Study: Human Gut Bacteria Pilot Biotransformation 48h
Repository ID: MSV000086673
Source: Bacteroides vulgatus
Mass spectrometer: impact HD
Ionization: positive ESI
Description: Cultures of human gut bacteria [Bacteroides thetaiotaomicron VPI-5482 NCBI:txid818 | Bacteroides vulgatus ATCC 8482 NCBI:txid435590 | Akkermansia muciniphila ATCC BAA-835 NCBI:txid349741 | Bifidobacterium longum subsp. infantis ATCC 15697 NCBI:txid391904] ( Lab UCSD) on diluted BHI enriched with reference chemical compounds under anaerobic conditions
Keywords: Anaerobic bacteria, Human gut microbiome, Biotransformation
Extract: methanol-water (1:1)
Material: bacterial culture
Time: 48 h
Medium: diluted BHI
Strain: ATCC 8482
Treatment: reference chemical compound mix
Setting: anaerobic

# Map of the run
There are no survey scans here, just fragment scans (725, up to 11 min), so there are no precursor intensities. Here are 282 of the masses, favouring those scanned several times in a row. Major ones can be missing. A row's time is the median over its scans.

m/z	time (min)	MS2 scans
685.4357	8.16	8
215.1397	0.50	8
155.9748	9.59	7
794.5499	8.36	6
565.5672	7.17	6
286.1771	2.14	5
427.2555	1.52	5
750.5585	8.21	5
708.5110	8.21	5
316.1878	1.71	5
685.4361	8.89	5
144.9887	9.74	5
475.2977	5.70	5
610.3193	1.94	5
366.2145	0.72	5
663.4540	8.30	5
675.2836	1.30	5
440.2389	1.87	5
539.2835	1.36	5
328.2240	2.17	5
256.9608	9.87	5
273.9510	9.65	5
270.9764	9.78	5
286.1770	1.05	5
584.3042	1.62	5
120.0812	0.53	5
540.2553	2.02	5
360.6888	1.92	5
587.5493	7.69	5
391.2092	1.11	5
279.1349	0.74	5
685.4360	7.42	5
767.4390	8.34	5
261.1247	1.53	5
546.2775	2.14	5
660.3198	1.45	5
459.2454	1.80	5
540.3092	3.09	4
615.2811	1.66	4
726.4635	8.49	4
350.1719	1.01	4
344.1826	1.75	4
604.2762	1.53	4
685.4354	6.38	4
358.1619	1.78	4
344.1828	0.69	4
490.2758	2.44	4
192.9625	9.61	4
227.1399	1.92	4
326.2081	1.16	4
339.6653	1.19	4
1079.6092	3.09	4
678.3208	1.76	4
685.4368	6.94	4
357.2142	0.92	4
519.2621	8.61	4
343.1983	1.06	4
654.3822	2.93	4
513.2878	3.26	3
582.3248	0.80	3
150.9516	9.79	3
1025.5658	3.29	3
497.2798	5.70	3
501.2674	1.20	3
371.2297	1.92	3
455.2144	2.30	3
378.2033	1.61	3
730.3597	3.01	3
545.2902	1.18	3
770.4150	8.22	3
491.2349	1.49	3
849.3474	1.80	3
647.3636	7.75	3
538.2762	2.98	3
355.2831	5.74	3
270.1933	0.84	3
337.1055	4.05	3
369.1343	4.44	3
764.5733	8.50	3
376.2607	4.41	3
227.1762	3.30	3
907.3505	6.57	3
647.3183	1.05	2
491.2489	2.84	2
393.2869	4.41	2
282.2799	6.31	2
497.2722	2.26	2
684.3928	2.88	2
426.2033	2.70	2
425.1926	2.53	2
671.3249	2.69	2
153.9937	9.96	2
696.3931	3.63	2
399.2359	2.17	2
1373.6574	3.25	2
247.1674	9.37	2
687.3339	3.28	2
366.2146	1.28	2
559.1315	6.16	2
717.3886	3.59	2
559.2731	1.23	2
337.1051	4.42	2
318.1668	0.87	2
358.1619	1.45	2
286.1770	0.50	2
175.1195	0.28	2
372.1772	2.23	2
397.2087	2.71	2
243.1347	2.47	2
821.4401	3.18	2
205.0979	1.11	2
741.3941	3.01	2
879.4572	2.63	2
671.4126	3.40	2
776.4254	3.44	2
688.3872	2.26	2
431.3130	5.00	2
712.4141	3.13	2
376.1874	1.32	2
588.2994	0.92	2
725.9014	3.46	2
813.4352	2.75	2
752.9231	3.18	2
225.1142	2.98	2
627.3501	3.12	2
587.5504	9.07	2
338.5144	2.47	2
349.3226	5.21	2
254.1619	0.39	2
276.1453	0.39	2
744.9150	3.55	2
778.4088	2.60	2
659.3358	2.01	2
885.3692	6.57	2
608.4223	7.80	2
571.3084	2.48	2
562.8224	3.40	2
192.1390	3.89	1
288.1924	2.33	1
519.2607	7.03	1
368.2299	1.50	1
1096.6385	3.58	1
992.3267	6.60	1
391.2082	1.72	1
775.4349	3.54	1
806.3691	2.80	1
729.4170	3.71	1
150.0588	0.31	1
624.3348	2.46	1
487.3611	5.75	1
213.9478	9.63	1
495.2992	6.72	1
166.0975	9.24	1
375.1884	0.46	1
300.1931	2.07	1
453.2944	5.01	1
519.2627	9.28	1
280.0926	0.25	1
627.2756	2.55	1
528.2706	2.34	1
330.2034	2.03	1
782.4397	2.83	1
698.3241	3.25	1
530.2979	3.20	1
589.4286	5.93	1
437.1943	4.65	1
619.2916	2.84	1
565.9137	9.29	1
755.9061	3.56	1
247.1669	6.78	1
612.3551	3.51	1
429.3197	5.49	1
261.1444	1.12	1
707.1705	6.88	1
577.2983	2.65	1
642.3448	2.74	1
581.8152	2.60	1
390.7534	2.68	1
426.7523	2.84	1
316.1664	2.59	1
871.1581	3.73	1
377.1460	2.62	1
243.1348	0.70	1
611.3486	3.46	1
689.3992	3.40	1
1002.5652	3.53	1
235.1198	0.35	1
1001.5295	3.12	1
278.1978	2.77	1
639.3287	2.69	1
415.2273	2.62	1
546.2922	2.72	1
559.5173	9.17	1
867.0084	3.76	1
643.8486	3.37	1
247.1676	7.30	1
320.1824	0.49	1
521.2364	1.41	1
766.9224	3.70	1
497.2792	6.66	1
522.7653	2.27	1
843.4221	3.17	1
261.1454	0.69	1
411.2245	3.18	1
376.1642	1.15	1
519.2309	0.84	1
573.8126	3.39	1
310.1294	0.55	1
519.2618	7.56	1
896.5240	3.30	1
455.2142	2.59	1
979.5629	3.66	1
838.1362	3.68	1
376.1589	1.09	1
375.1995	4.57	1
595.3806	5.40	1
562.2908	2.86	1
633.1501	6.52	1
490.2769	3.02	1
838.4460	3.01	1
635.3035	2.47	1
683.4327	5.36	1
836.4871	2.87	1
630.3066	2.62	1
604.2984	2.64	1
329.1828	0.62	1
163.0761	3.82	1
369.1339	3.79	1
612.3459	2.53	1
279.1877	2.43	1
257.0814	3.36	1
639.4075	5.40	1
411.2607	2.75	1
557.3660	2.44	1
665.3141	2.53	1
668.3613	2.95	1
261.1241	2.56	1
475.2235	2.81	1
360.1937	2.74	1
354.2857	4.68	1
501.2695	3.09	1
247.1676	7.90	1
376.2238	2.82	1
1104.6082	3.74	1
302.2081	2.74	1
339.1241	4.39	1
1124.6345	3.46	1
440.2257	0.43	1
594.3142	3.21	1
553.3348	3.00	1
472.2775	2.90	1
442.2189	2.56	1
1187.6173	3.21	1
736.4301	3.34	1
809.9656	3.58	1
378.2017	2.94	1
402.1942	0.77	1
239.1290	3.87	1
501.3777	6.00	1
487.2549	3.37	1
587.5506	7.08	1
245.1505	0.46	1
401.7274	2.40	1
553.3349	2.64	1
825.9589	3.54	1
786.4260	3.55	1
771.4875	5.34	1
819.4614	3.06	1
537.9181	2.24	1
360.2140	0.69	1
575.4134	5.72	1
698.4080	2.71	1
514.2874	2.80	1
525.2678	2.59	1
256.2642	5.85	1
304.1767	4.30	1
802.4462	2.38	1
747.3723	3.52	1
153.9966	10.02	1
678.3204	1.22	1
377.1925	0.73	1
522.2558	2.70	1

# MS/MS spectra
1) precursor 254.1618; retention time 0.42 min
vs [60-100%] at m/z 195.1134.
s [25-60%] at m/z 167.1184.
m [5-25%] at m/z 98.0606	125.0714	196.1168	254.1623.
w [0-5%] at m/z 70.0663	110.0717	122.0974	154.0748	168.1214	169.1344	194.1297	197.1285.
[M+H]+ of C11H19N5O2; a weak lead is Verpacamide A, NC(N)=NCCCC1NC(=O)C2CCCN2C1=O or something close to it.
Fragment ions: 98.0606: C5H8NO+ | 125.0714: C6H9N2O+ | 167.1184: C9H15N2O+ | 194.1297: C10H16N3O+ | 195.1134: C10H15N2O2+ | 197.1285: C10H17N2O2+ | 254.1623: C11H20N5O2+ (precursor)

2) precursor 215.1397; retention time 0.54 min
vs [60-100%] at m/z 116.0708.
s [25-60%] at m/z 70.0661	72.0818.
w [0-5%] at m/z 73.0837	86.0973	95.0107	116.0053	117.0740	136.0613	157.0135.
[M+H]+ of Valylproline (C10H18N2O3); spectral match. CC(C)C(N)C(=O)N1CCCC1C(=O)O.
Fragment ions: 70.0661: C4H8N+ pyrrolinium (proline/pyrrolidine immonium) | 72.0818: C4H10N+ valine immonium | 86.0973: C5H12N+ | 116.0708: C5H10NO2+ (piece *N1CCCC1C(=O)O)

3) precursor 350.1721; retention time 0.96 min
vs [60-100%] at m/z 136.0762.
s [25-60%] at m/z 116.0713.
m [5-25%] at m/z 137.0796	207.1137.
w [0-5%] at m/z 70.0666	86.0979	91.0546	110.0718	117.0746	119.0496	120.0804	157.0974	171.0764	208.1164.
[M+H]+ of C17H23N3O5; a weak lead is Ala-Tyr-Pro, CC(N)C(=O)NC(Cc1ccc(O)cc1)C(=O)N1CCCC1C(=O)O or something close to it. Class: Carboxylic acids and derivatives.
Fragment ions: 116.0713: C5H10NO2+ | 136.0762: C8H10NO+ | 207.1137: C11H15N2O2+
Structure candidates for C17H23N3O5 [M+H]+, most likely first: 0.27 Ala-Tyr-Pro, CC(N)C(=O)NC(Cc1ccc(O)cc1)C(=O)N1CCCC1C(=O)O | 0.14 Tyr-Ala-Pro, CC(NC(=O)C(N)Cc1ccc(O)cc1)C(=O)N1CCCC1C(=O)O | 0.59 not listed

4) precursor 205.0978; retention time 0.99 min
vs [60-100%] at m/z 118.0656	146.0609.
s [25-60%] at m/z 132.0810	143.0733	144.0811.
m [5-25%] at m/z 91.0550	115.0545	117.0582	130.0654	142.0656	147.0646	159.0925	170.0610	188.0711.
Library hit: Tryptophan; C11H12N2O2; [M+H]+; NC(Cc1c[nH]c2ccccc12)C(=O)O.
Fragment ions: 91.0550: C7H7+ | 115.0545: C9H7+ | 117.0582: C8H7N+• | 118.0656: C8H8N+ (piece *c1c[nH]c2ccccc12) | 130.0654: C9H8N+ indolylmethyl (quinolinium) | 132.0810: C9H10N+ (piece *Cc1c[nH]c2ccccc12) | 142.0656: C10H8N+ | 143.0733: C10H9N+• | 144.0811: C10H10N+ | 146.0609: C9H8NO+ | 159.0925: C10H11N2+ tryptophan immonium | 170.0610: C11H8NO+ | 188.0711: C11H10NO2+

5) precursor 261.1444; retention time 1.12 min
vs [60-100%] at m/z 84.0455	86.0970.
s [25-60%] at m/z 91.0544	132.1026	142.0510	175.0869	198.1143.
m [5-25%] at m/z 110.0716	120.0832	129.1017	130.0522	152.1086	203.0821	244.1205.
[M+H]+ of C11H20N2O5. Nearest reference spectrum gamma-Glutamylleucine, CC(C)CC(NC(=O)CCC(N)C(=O)O)C(=O)O; the fit is partial, so an isomer is as likely.
Fragment ions: 84.0455: C4H6NO+ | 86.0970: C5H12N+ | 130.0522: C8H6N2+• | 132.1026: C6H14NO2+ | 142.0510: C6H8NO3+ | 152.1086: C9H14NO+ | 198.1143: C10H16NO3+

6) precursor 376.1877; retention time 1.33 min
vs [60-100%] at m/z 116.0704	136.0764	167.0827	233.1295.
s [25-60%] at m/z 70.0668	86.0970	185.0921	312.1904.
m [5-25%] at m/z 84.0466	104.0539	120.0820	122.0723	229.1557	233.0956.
[M+H]+ of C19H25N3O5; a weak lead is Pro-Tyr-Pro, O=C(NC(Cc1ccc(O)cc1)C(=O)N1CCCC1C(=O)O)C1CCCN1 or something close to it. A better scan would help confirm this.
Fragment ions: 86.0970: C5H12N+ | 116.0704: C5H10NO2+ | 120.0820: C8H10N+ | 122.0723: C6H8N3+ | 136.0764: C8H10NO+ | 167.0827: C8H11N2O2+ | 185.0921: C8H13N2O3+ | 229.1557: C11H21N2O3+ | 233.1295: C13H17N2O2+
Structure candidates for C19H25N3O5 [M+H]+, most likely first: 0.23 Pro-Tyr-Pro, O=C(NC(Cc1ccc(O)cc1)C(=O)N1CCCC1C(=O)O)C1CCCN1 | 0.03 Tyr-Pro-Pro, NC(Cc1ccc(O)cc1)C(=O)N1CCCC1C(=O)N1CCCC1C(=O)O | 0.74 not listed

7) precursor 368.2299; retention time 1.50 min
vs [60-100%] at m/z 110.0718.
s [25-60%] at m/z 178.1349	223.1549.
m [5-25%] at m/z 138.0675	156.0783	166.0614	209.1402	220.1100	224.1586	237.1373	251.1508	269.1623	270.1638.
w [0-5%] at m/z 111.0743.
[M+H]+ of C17H29N5O4; a weak lead is CC(C)CC(NC(=O)C(N)Cc1cnc[nH]1)C(=O)NC(C(=O)O)C(C)C or something close to it.
Fragment ions: 110.0718: C5H8N3+ | 138.0675: C6H8N3O+ | 156.0783: C6H10N3O2+ | 166.0614: C7H8N3O2+ | 178.1349: C10H16N3+ | 209.1402: C10H17N4O+ | 220.1100: C11H14N3O2+ | 251.1508: C12H19N4O2+ | 269.1623: C12H21N4O3+

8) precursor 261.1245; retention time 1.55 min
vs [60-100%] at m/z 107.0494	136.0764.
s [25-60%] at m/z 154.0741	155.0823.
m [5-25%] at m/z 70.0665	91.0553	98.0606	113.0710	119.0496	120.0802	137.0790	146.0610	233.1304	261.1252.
Level 3: C14H16N2O3 | [M+H]+ | cyclo(tyrosyl-prolyl) or isomer | O=C1C(Cc2ccc(O)cc2)N=C(O)C2CCCN12.
Fragment ions: 91.0553: C7H7+ | 98.0606: C5H8NO+ | 107.0494: C7H7O+ | 113.0710: C5H9N2O+ | 119.0496: C8H7O+ | 136.0764: C8H10NO+ | 154.0741: C7H10N2O2+• | 155.0823: C7H11N2O2+ | 233.1304: C13H17N2O2+ | 261.1252: C14H17N2O3+ (precursor)

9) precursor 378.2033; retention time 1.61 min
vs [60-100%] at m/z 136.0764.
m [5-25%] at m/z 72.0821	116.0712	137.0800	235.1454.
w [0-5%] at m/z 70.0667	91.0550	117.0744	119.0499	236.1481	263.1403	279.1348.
[M+H]+ of C19H27N3O5; probably Tyr-Val-Pro, CC(C)C(NC(=O)C(N)Cc1ccc(O)cc1)C(=O)N1CCCC1C(=O)O or a near isomer. Class: Carboxylic acids and derivatives.
Fragment ions: 72.0821: C4H10N+ | 116.0712: C5H10NO2+ | 136.0764: C8H10NO+ | 235.1454: C13H19N2O2+ | 279.1348: C14H19N2O4+

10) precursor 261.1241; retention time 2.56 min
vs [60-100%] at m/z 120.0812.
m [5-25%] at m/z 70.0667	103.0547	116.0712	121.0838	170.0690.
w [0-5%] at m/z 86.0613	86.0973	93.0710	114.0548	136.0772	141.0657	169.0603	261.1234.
[M+H]+ of C14H16N2O3; best candidate, uncertain: cyclo(Phe-4-Hyp), O=C1C(Cc2ccccc2)N=C(O)C2CC(O)CN12.
Fragment ions: 103.0547: C8H7+ | 114.0548: C5H8NO2+ | 116.0712: C5H10NO2+ | 120.0812: C8H10N+ | 261.1234: C14H17N2O3+ (precursor)
Structure candidates for C14H16N2O3 [M+H]+, most likely first: 0.68 cyclo(Phe-4-Hyp), O=C1C(Cc2ccccc2)N=C(O)C2CC(O)CN12 | 0.10 cyclo(-L-Phe-D-6-Hyp), O=C1C(Cc2ccccc2)N=C(O)C2(O)CCCN12 | 0.22 not listed

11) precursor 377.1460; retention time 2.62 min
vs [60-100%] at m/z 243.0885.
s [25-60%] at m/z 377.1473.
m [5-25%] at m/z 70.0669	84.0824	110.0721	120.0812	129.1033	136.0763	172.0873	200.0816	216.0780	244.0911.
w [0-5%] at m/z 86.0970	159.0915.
Best structure, with high confidence: Riboflavin, Cc1cc2nc3c(=O)[nH]c(=O)nc-3n(CC(O)C(O)C(O)CO)c2cc1C (C17H20N4O6, [M+H]+). Class: Pteridines and derivatives.
Fragment ions: 86.0970: C5H12N+ | 110.0721: C5H8N3+ | 120.0812: C8H10N+ | 129.1033: C6H13N2O+ | 136.0763: C8H10NO+ | 159.0915: C10H11N2+ | 172.0873: C10H10N3+ | 200.0816: C11H10N3O+ | 216.0780: C11H10N3O2+ | 377.1473: C17H21N4O6+ (precursor)
Structure candidates for C17H20N4O6 [M+H]+, most likely first: 0.90 Riboflavin, Cc1cc2nc3c(=O)[nH]c(=O)nc-3n(CC(O)C(O)C(O)CO)c2cc1C | 0.10 not listed

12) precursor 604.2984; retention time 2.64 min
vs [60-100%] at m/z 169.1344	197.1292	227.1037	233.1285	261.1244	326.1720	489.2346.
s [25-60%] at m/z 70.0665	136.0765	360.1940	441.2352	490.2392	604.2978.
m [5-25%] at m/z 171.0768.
[M+H]+ of C29H41N5O9; probably beta-casochemotide-1, CC(C)C(NC(=O)C1CCCN1C(=O)C(N)Cc1ccc(O)cc1)C(=O)NC(CCC(=O)O)C(=O)N1CCCC1C(=O)O or a near isomer. Class: Polypeptides.
Fragment ions: 136.0765: C8H10NO+ | 169.1344: C9H17N2O+ | 171.0768: C7H11N2O3+ | 197.1292: C10H17N2O2+ | 227.1037: C10H15N2O4+ | 233.1285: C13H17N2O2+ | 261.1244: C14H17N2O3+ | 326.1720: C15H24N3O5+ | 360.1940: C19H26N3O4+ | 441.2352: C20H33N4O7+ | 489.2346: C24H33N4O7+ | 604.2978: C29H42N5O9+ (precursor)

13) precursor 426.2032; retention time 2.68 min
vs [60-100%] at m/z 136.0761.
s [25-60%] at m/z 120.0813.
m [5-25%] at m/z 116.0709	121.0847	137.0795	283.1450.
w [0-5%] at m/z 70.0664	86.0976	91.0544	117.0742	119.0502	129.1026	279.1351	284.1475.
[M+H]+ of C23H27N3O5; probably Phe-Tyr-Pro, NC(Cc1ccccc1)C(=O)NC(Cc1ccc(O)cc1)C(=O)N1CCCC1C(=O)O or a near isomer.
Fragment ions: 116.0709: C5H10NO2+ | 120.0813: C8H10N+ | 136.0761: C8H10NO+ | 283.1450: C17H19N2O2+

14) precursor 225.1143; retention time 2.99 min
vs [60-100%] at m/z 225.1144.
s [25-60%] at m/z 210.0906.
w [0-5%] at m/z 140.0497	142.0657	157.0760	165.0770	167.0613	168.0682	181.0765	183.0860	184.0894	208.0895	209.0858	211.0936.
C13H12N4, seen as [M+H]+. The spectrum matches PHIP, Cn1c(N)nc2ncc(-c3ccccc3)cc21 (MSI level 2).
Fragment ions: 140.0497: C10H6N+ | 142.0657: C10H8N+ | 157.0760: C10H9N2+ | 167.0613: C11H7N2+ | 181.0765: C12H9N2+ | 210.0906: C12H10N4+• | 225.1144: C13H13N4+ (precursor)

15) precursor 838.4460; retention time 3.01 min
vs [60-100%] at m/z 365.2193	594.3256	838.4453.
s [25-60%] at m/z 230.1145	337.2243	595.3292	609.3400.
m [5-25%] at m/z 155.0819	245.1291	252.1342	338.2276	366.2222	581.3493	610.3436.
[M+H]+ of C41H59N9O10; a weak lead is CCC(C)C(NC(=O)C1CCCN1C(=O)CNC(=O)C1CCCN1C(=O)C(Cc1ccccc1)NC(=O)C1CCCN1)C(=O)N1CCCC1C(=O)NC(CC(N)=O)C(=O)O or something close to it.
Fragment ions: 155.0819: C7H11N2O2+ | 230.1145: C9H16N3O4+ | 245.1291: C14H17N2O2+ | 838.4453: C41H60N9O10+ (precursor)

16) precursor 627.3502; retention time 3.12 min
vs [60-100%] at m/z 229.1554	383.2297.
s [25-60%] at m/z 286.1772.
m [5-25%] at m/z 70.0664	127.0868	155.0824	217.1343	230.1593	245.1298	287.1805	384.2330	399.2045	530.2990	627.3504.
[M+H]+ of C32H46N6O7; probably Isoleucine, L-prolyl-phenylalanyl-prolylglycyl-prolyl-, CCC(C)C(NC(=O)C1CCCN1C(=O)CNC(=O)C1CCCN1C(=O)C(Cc1ccccc1)NC(=O)C1CCCN1)C(=O)O or a near isomer.
Fragment ions: 70.0664: C4H8N+ | 127.0868: C6H11N2O+ | 155.0824: C7H11N2O2+ | 217.1343: C13H17N2O+ | 229.1554: C11H21N2O3+ | 245.1298: C14H17N2O2+ | 286.1772: C13H24N3O4+ | 383.2297: C18H31N4O5+ | 399.2045: C21H27N4O4+ | 530.2990: C27H40N5O6+ | 627.3504: C32H47N6O7+ (precursor)

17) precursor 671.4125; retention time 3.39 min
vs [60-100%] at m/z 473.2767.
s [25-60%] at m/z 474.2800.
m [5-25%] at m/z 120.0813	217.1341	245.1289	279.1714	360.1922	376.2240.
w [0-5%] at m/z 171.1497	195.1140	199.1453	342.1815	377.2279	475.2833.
[M+H]+ of C35H54N6O7; a weak lead is CC(C)CC(NC(=O)C(Cc1ccccc1)NC(=O)C1CCCN1C(=O)C1CCCN1C(=O)C(NC(=O)C(N)C(C)C)C(C)C)C(=O)O or something close to it. Class: Polypeptides.
Fragment ions: 120.0813: C8H10N+ | 171.1497: C9H19N2O+ | 195.1140: C10H15N2O2+ | 217.1341: C13H17N2O+ | 245.1289: C14H17N2O2+ | 279.1714: C15H23N2O3+ | 360.1922: C19H26N3O4+ | 376.2240: C20H30N3O4+

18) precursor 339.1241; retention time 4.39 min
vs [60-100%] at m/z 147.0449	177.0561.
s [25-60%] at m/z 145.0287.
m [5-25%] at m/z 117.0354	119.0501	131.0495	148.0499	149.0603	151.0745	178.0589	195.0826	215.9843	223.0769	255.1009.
[M+H]+ of C20H18O5. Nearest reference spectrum Demethoxycurcumin, Oc1ccc(C=CC(=O)CC(=O)C=Cc2ccc(O)c(OC)c2)cc1; the fit is partial, so an isomer is as likely.
Fragment ions: 119.0501: C8H7O+ | 131.0495: C9H7O+ | 145.0287: C9H5O2+ | 147.0449: C9H7O2+ | 149.0603: C9H9O2+ | 177.0561: C10H9O3+ | 223.0769: C15H11O2+

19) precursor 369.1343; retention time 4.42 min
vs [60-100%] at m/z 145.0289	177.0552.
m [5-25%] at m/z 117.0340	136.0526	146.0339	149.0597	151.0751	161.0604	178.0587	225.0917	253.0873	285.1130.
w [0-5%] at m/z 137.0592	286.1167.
Neutral formula C21H20O6 ([M+H]+); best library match curcumin, SMILES COc1cc(C=CC(=O)CC(=O)C=Cc2ccc(O)c(OC)c2)ccc1O.
Fragment ions: 117.0340: C8H5O+ | 145.0289: C9H5O2+ | 149.0597: C9H9O2+ (piece *C=Cc1ccc(O)c(OC)c1) | 151.0751: C9H11O2+ (piece *C=Cc1ccc(O)c(OC)c1) | 161.0604: C10H9O2+ | 177.0552: C10H9O3+ feruloyl acylium | 225.0917: C15H13O2+ | 253.0873: C16H13O3+ | 285.1130: C17H17O4+

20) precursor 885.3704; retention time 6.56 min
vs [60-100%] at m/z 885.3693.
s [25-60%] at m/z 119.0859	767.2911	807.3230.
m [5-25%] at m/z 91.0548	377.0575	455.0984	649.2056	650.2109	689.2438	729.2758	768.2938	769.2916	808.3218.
[M+H]+ of C53H58O8P2; best candidate, uncertain: CC(C)(c1ccccc1)c1ccc(OP2(=O)OCC3(CO2)COP(=O)(Oc2ccc(C(C)(C)c4ccccc4)cc2C(C)(C)c2ccccc2)OC3)c(C(C)(C)c2ccccc2)c1.
Fragment ions: 91.0548: C7H7+ | 119.0859: C9H11+ | 649.2056: C42H35O3P2+ | 689.2438: C38H43O8P2+ | 729.2758: C41H47O8P2+ | 807.3230: C47H53O8P2+ | 885.3693: C53H59O8P2+ (precursor)
Structure candidates for C53H58O8P2 [M+H]+, most likely first: 0.55 CC(C)(c1ccccc1)c1ccc(OP2(=O)OCC3(CO2)COP(=O)(Oc2ccc(C(C)(C)c4ccccc4)cc2C(C)(C)c2ccccc2)OC3)c(C(C)(C)c2ccccc2)c1 | 0.45 not listed

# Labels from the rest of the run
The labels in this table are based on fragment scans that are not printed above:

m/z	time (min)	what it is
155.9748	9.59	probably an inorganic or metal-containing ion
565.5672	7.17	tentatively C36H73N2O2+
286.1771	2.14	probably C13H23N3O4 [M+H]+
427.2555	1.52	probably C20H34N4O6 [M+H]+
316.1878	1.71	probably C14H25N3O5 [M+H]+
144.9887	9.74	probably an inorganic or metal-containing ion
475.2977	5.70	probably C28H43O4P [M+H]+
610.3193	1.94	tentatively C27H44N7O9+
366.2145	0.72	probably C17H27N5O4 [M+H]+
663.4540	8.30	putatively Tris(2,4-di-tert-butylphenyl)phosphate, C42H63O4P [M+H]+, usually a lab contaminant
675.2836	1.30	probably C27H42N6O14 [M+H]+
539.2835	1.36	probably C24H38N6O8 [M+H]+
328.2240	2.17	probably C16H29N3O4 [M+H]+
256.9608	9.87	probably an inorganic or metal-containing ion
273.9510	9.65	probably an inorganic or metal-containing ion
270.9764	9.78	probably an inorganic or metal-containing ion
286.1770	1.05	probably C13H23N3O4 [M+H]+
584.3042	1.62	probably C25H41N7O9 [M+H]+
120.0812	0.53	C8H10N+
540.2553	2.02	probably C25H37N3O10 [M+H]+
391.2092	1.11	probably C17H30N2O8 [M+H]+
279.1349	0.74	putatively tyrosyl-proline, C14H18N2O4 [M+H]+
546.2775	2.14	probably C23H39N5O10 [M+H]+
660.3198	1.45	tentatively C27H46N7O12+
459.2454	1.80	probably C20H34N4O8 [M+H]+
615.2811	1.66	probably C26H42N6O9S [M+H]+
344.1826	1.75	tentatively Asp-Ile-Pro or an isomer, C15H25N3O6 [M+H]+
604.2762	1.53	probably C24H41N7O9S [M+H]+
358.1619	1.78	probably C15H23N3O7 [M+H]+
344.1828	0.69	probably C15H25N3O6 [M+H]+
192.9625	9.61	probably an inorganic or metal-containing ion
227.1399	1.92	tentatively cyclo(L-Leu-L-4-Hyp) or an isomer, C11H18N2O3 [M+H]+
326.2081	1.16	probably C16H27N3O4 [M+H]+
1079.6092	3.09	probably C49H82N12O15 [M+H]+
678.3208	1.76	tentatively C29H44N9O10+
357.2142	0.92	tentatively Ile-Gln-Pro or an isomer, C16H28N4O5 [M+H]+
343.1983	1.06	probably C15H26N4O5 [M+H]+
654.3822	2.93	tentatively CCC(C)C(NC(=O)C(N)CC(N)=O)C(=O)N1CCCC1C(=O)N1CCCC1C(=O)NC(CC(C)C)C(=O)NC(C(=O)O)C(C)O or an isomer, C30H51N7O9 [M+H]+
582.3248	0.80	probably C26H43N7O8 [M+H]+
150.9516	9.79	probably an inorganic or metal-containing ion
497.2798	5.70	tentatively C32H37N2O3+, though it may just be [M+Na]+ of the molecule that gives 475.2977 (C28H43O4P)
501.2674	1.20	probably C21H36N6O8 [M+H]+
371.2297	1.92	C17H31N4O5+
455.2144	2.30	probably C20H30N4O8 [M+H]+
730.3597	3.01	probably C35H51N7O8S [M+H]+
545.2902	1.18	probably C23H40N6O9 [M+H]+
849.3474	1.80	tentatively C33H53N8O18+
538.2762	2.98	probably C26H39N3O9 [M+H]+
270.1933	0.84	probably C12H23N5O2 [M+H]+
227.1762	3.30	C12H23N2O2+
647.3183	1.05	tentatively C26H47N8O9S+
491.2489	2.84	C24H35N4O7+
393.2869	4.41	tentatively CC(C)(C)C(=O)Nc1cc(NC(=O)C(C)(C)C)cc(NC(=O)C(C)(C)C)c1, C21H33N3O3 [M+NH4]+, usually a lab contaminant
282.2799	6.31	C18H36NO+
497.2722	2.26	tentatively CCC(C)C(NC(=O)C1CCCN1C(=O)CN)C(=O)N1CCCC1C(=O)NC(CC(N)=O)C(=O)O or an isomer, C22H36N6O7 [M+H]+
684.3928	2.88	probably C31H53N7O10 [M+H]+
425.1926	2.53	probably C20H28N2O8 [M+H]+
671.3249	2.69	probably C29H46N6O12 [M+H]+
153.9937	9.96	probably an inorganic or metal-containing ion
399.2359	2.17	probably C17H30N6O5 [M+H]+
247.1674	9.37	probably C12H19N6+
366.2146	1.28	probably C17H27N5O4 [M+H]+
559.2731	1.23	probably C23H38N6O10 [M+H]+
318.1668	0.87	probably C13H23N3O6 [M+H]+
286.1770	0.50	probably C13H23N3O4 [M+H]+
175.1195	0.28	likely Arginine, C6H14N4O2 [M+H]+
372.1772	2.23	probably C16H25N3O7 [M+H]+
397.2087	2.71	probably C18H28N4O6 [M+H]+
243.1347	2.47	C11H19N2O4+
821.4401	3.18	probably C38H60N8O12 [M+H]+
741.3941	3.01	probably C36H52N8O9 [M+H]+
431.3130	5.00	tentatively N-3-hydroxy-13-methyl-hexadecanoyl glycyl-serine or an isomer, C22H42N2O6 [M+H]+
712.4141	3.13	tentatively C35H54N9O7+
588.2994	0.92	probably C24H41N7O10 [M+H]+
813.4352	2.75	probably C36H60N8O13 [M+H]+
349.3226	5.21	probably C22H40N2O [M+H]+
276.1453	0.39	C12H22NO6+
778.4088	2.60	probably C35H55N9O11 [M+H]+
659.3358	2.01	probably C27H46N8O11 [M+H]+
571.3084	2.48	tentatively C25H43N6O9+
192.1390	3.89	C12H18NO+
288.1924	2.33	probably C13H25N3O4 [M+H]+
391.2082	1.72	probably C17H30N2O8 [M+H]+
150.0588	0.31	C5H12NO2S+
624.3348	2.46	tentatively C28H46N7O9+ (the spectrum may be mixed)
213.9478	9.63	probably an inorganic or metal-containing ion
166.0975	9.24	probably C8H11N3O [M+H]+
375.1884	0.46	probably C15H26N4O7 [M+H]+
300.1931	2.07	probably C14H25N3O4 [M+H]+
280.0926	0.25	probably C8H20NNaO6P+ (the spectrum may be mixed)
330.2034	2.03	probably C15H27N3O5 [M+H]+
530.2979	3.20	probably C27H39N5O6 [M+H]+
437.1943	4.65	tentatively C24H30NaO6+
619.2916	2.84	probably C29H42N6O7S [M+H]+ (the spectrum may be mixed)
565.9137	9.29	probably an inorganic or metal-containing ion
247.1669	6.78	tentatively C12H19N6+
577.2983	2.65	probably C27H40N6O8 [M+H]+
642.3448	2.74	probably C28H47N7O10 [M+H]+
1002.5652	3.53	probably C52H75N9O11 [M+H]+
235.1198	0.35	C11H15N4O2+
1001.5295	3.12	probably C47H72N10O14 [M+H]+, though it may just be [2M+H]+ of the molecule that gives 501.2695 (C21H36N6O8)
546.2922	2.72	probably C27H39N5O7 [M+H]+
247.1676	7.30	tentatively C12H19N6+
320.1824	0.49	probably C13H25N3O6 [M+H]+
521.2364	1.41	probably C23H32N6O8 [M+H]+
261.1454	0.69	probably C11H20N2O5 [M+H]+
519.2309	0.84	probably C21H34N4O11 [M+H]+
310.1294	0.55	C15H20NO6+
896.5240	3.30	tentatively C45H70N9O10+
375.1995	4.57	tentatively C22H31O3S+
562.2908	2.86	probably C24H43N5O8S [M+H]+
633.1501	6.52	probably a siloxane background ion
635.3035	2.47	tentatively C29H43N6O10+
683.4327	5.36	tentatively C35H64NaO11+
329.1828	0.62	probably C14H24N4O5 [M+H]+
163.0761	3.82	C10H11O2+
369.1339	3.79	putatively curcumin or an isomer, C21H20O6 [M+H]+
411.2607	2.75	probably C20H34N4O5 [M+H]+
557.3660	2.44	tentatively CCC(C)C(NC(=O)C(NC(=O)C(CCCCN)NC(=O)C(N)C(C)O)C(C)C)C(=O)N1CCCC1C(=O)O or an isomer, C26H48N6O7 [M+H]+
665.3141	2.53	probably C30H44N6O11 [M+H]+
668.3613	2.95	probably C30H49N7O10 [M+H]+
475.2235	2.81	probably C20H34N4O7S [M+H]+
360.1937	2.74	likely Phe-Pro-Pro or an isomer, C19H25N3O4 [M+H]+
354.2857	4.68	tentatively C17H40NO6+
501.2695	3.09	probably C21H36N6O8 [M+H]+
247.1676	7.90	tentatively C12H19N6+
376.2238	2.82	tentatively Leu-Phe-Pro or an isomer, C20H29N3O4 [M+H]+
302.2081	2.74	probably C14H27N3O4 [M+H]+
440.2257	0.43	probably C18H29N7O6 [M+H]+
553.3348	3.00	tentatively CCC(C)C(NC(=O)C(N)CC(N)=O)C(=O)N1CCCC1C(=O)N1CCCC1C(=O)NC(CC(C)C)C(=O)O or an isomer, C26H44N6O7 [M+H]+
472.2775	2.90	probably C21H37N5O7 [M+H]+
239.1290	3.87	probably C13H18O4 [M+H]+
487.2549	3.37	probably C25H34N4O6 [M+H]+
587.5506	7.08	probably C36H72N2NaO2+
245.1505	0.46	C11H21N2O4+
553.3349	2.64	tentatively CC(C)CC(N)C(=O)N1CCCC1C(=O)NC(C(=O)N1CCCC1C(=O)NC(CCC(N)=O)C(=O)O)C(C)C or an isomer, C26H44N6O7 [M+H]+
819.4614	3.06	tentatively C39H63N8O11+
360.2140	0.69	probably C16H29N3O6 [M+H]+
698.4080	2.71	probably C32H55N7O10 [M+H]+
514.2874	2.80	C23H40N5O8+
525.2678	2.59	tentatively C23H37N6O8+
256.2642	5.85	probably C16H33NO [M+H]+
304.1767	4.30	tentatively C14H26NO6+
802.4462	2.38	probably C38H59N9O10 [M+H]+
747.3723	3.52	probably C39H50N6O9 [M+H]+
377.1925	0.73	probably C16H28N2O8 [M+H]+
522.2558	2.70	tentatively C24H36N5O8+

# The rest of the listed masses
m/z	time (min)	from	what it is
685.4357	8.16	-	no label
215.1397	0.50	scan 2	putatively Valylproline, C10H18N2O3 [M+H]+
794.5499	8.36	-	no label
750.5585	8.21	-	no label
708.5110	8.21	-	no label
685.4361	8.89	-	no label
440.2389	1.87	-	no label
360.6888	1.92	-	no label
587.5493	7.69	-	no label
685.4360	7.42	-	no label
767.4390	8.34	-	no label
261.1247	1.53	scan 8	tentatively cyclo(tyrosyl-prolyl) or an isomer, C14H16N2O3 [M+H]+
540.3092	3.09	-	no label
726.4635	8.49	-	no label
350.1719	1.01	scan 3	tentatively Ala-Tyr-Pro or an isomer, C17H23N3O5 [M+H]+
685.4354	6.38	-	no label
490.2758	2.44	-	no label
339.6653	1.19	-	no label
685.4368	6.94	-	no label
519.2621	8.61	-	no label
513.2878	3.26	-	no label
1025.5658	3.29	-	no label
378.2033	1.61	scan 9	likely Tyr-Val-Pro or an isomer, C19H27N3O5 [M+H]+
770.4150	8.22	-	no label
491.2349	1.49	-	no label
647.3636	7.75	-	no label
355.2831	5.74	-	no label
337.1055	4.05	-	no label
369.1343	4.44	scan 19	putatively curcumin, C21H20O6 [M+H]+
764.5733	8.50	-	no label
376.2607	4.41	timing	probably [M+H]+ of the molecule that gives 393.2869 (C21H33N3O3), usually a lab contaminant
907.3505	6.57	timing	probably [M+Na]+ of the molecule that gives 885.3692 (C53H58O8P2), usually a lab contaminant
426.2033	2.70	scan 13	likely Phe-Tyr-Pro or an isomer, C23H27N3O5 [M+H]+
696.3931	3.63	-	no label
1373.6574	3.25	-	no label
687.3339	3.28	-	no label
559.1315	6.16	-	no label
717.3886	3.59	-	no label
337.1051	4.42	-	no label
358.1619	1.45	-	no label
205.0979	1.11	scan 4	putatively Tryptophan, C11H12N2O2 [M+H]+
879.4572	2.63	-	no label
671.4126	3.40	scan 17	tentatively CC(C)CC(NC(=O)C(Cc1ccccc1)NC(=O)C1CCCN1C(=O)C1CCCN1C(=O)C(NC(=O)C(N)C(C)C)C(C)C)C(=O)O or an isomer, C35H54N6O7 [M+H]+
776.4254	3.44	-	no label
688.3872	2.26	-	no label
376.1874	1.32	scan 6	tentatively Pro-Tyr-Pro or an isomer, C19H25N3O5 [M+H]+
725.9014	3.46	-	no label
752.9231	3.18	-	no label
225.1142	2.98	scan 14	putatively PHIP, C13H12N4 [M+H]+
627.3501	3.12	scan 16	likely Isoleucine, L-prolyl-phenylalanyl-prolylglycyl-prolyl- or an isomer, C32H46N6O7 [M+H]+
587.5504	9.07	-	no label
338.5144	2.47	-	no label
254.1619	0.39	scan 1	tentatively Verpacamide A or an isomer, C11H19N5O2 [M+H]+
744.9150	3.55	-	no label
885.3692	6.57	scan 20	tentatively CC(C)(c1ccccc1)c1ccc(OP2(=O)OCC3(CO2)COP(=O)(Oc2ccc(C(C)(C)c4ccccc4)cc2C(C)(C)c2ccccc2)OC3)c(C(C)(C)c2ccccc2)c1, C53H58O8P2 [M+H]+, usually a lab contaminant
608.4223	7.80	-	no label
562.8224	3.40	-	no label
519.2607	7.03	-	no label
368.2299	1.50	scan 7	tentatively CC(C)CC(NC(=O)C(N)Cc1cnc[nH]1)C(=O)NC(C(=O)O)C(C)C or an isomer, C17H29N5O4 [M+H]+
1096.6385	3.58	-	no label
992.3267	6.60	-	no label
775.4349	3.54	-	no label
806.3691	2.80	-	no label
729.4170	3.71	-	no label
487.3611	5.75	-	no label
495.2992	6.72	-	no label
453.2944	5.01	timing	probably [M+Na]+ of the molecule that gives 431.3130 (C22H42N2O6)
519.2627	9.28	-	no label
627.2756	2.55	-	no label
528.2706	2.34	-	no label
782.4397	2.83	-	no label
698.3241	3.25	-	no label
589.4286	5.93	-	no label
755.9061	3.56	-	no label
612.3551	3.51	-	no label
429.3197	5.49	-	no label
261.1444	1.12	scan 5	tentatively gamma-Glutamylleucine or an isomer, C11H20N2O5 [M+H]+
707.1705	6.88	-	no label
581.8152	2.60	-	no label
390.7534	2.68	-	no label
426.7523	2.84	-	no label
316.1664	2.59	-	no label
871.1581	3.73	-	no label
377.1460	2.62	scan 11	Riboflavin, C17H20N4O6 [M+H]+
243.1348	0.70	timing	probably [M+H-H2O]+ of the molecule that gives 261.1454 (C11H20N2O5)
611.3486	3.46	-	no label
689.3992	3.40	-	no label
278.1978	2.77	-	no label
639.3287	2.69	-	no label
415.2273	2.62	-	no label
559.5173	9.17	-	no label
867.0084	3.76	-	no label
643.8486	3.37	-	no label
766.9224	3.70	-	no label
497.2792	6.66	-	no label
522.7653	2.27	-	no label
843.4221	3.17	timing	probably [M+Na]+ of the molecule that gives 821.4401 (C38H60N8O12)
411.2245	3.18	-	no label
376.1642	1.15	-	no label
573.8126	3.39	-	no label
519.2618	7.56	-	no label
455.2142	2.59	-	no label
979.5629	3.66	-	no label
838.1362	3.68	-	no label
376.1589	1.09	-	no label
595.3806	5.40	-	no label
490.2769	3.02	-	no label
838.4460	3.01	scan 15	tentatively CCC(C)C(NC(=O)C1CCCN1C(=O)CNC(=O)C1CCCN1C(=O)C(Cc1ccccc1)NC(=O)C1CCCN1)C(=O)N1CCCC1C(=O)NC(CC(N)=O)C(=O)O or an isomer, C41H59N9O10 [M+H]+
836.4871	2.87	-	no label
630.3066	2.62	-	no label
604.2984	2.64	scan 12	likely beta-casochemotide-1 or an isomer, C29H41N5O9 [M+H]+
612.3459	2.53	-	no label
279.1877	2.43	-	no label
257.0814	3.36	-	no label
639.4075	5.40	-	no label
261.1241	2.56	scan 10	tentatively cyclo(Phe-4-Hyp), C14H16N2O3 [M+H]+
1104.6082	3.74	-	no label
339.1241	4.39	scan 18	tentatively Demethoxycurcumin or an isomer, C20H18O5 [M+H]+
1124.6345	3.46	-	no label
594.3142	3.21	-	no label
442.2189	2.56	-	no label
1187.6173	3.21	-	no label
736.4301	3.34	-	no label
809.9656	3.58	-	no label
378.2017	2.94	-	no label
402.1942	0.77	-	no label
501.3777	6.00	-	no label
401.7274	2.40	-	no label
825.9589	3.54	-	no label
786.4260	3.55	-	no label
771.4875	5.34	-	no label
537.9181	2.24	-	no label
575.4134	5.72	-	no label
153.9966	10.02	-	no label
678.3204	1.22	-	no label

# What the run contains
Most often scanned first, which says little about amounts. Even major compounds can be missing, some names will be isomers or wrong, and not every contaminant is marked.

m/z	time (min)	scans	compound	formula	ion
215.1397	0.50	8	putatively Valylproline	C10H18N2O3	[M+H]+
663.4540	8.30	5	putatively Tris(2,4-di-tert-butylphenyl)phosphate, usually a lab contaminant	C42H63O4P	[M+H]+
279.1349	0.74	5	putatively tyrosyl-proline	C14H18N2O4	[M+H]+
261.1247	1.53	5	tentatively cyclo(tyrosyl-prolyl) or an isomer	C14H16N2O3	[M+H]+
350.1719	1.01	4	tentatively Ala-Tyr-Pro or an isomer	C17H23N3O5	[M+H]+
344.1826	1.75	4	tentatively Asp-Ile-Pro or an isomer	C15H25N3O6	[M+H]+
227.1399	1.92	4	tentatively cyclo(L-Leu-L-4-Hyp) or an isomer	C11H18N2O3	[M+H]+
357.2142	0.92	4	tentatively Ile-Gln-Pro or an isomer	C16H28N4O5	[M+H]+
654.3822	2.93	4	tentatively CCC(C)C(NC(=O)C(N)CC(N)=O)C(=O)N1CCCC1C(=O)N1CCCC1C(=O)NC(CC(C)C)C(=O)NC(C(=O)O)C(C)O or an isomer	C30H51N7O9	[M+H]+
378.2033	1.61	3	likely Tyr-Val-Pro or an isomer	C19H27N3O5	[M+H]+
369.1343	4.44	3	putatively curcumin	C21H20O6	[M+H]+
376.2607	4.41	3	tentatively CC(C)(C)C(=O)Nc1cc(NC(=O)C(C)(C)C)cc(NC(=O)C(C)(C)C)c1, usually a lab contaminant	C21H33N3O3	probably [M+H]+
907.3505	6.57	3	tentatively CC(C)(c1ccccc1)c1ccc(OP2(=O)OCC3(CO2)COP(=O)(Oc2ccc(C(C)(C)c4ccccc4)cc2C(C)(C)c2ccccc2)OC3)c(C(C)(C)c2ccccc2)c1, usually a lab contaminant	C53H58O8P2	probably [M+Na]+
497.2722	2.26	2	tentatively CCC(C)C(NC(=O)C1CCCN1C(=O)CN)C(=O)N1CCCC1C(=O)NC(CC(N)=O)C(=O)O or an isomer	C22H36N6O7	[M+H]+
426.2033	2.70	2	likely Phe-Tyr-Pro or an isomer	C23H27N3O5	[M+H]+
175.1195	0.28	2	likely Arginine	C6H14N4O2	[M+H]+
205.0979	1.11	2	putatively Tryptophan	C11H12N2O2	[M+H]+
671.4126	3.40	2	tentatively CC(C)CC(NC(=O)C(Cc1ccccc1)NC(=O)C1CCCN1C(=O)C1CCCN1C(=O)C(NC(=O)C(N)C(C)C)C(C)C)C(=O)O or an isomer	C35H54N6O7	[M+H]+
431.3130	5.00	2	tentatively N-3-hydroxy-13-methyl-hexadecanoyl glycyl-serine or an isomer	C22H42N2O6	[M+H]+
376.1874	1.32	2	tentatively Pro-Tyr-Pro or an isomer	C19H25N3O5	[M+H]+
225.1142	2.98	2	putatively PHIP	C13H12N4	[M+H]+
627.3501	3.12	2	likely Isoleucine, L-prolyl-phenylalanyl-prolylglycyl-prolyl- or an isomer	C32H46N6O7	[M+H]+
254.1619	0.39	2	tentatively Verpacamide A or an isomer	C11H19N5O2	[M+H]+
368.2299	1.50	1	tentatively CC(C)CC(NC(=O)C(N)Cc1cnc[nH]1)C(=O)NC(C(=O)O)C(C)C or an isomer	C17H29N5O4	[M+H]+
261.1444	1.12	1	tentatively gamma-Glutamylleucine or an isomer	C11H20N2O5	[M+H]+
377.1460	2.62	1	Riboflavin	C17H20N4O6	[M+H]+
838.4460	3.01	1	tentatively CCC(C)C(NC(=O)C1CCCN1C(=O)CNC(=O)C1CCCN1C(=O)C(Cc1ccccc1)NC(=O)C1CCCN1)C(=O)N1CCCC1C(=O)NC(CC(N)=O)C(=O)O or an isomer	C41H59N9O10	[M+H]+
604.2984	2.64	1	likely beta-casochemotide-1 or an isomer	C29H41N5O9	[M+H]+
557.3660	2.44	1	tentatively CCC(C)C(NC(=O)C(NC(=O)C(CCCCN)NC(=O)C(N)C(C)O)C(C)C)C(=O)N1CCCC1C(=O)O or an isomer	C26H48N6O7	[M+H]+
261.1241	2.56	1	tentatively cyclo(Phe-4-Hyp)	C14H16N2O3	[M+H]+
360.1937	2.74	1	likely Phe-Pro-Pro or an isomer	C19H25N3O4	[M+H]+
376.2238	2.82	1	tentatively Leu-Phe-Pro or an isomer	C20H29N3O4	[M+H]+
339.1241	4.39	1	tentatively Demethoxycurcumin or an isomer	C20H18O5	[M+H]+
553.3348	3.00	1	tentatively CCC(C)C(NC(=O)C(N)CC(N)=O)C(=O)N1CCCC1C(=O)N1CCCC1C(=O)NC(CC(C)C)C(=O)O or an isomer	C26H44N6O7	[M+H]+
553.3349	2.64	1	tentatively CC(C)CC(N)C(=O)N1CCCC1C(=O)NC(C(=O)N1CCCC1C(=O)NC(CCC(N)=O)C(=O)O)C(C)C or an isomer	C26H44N6O7	[M+H]+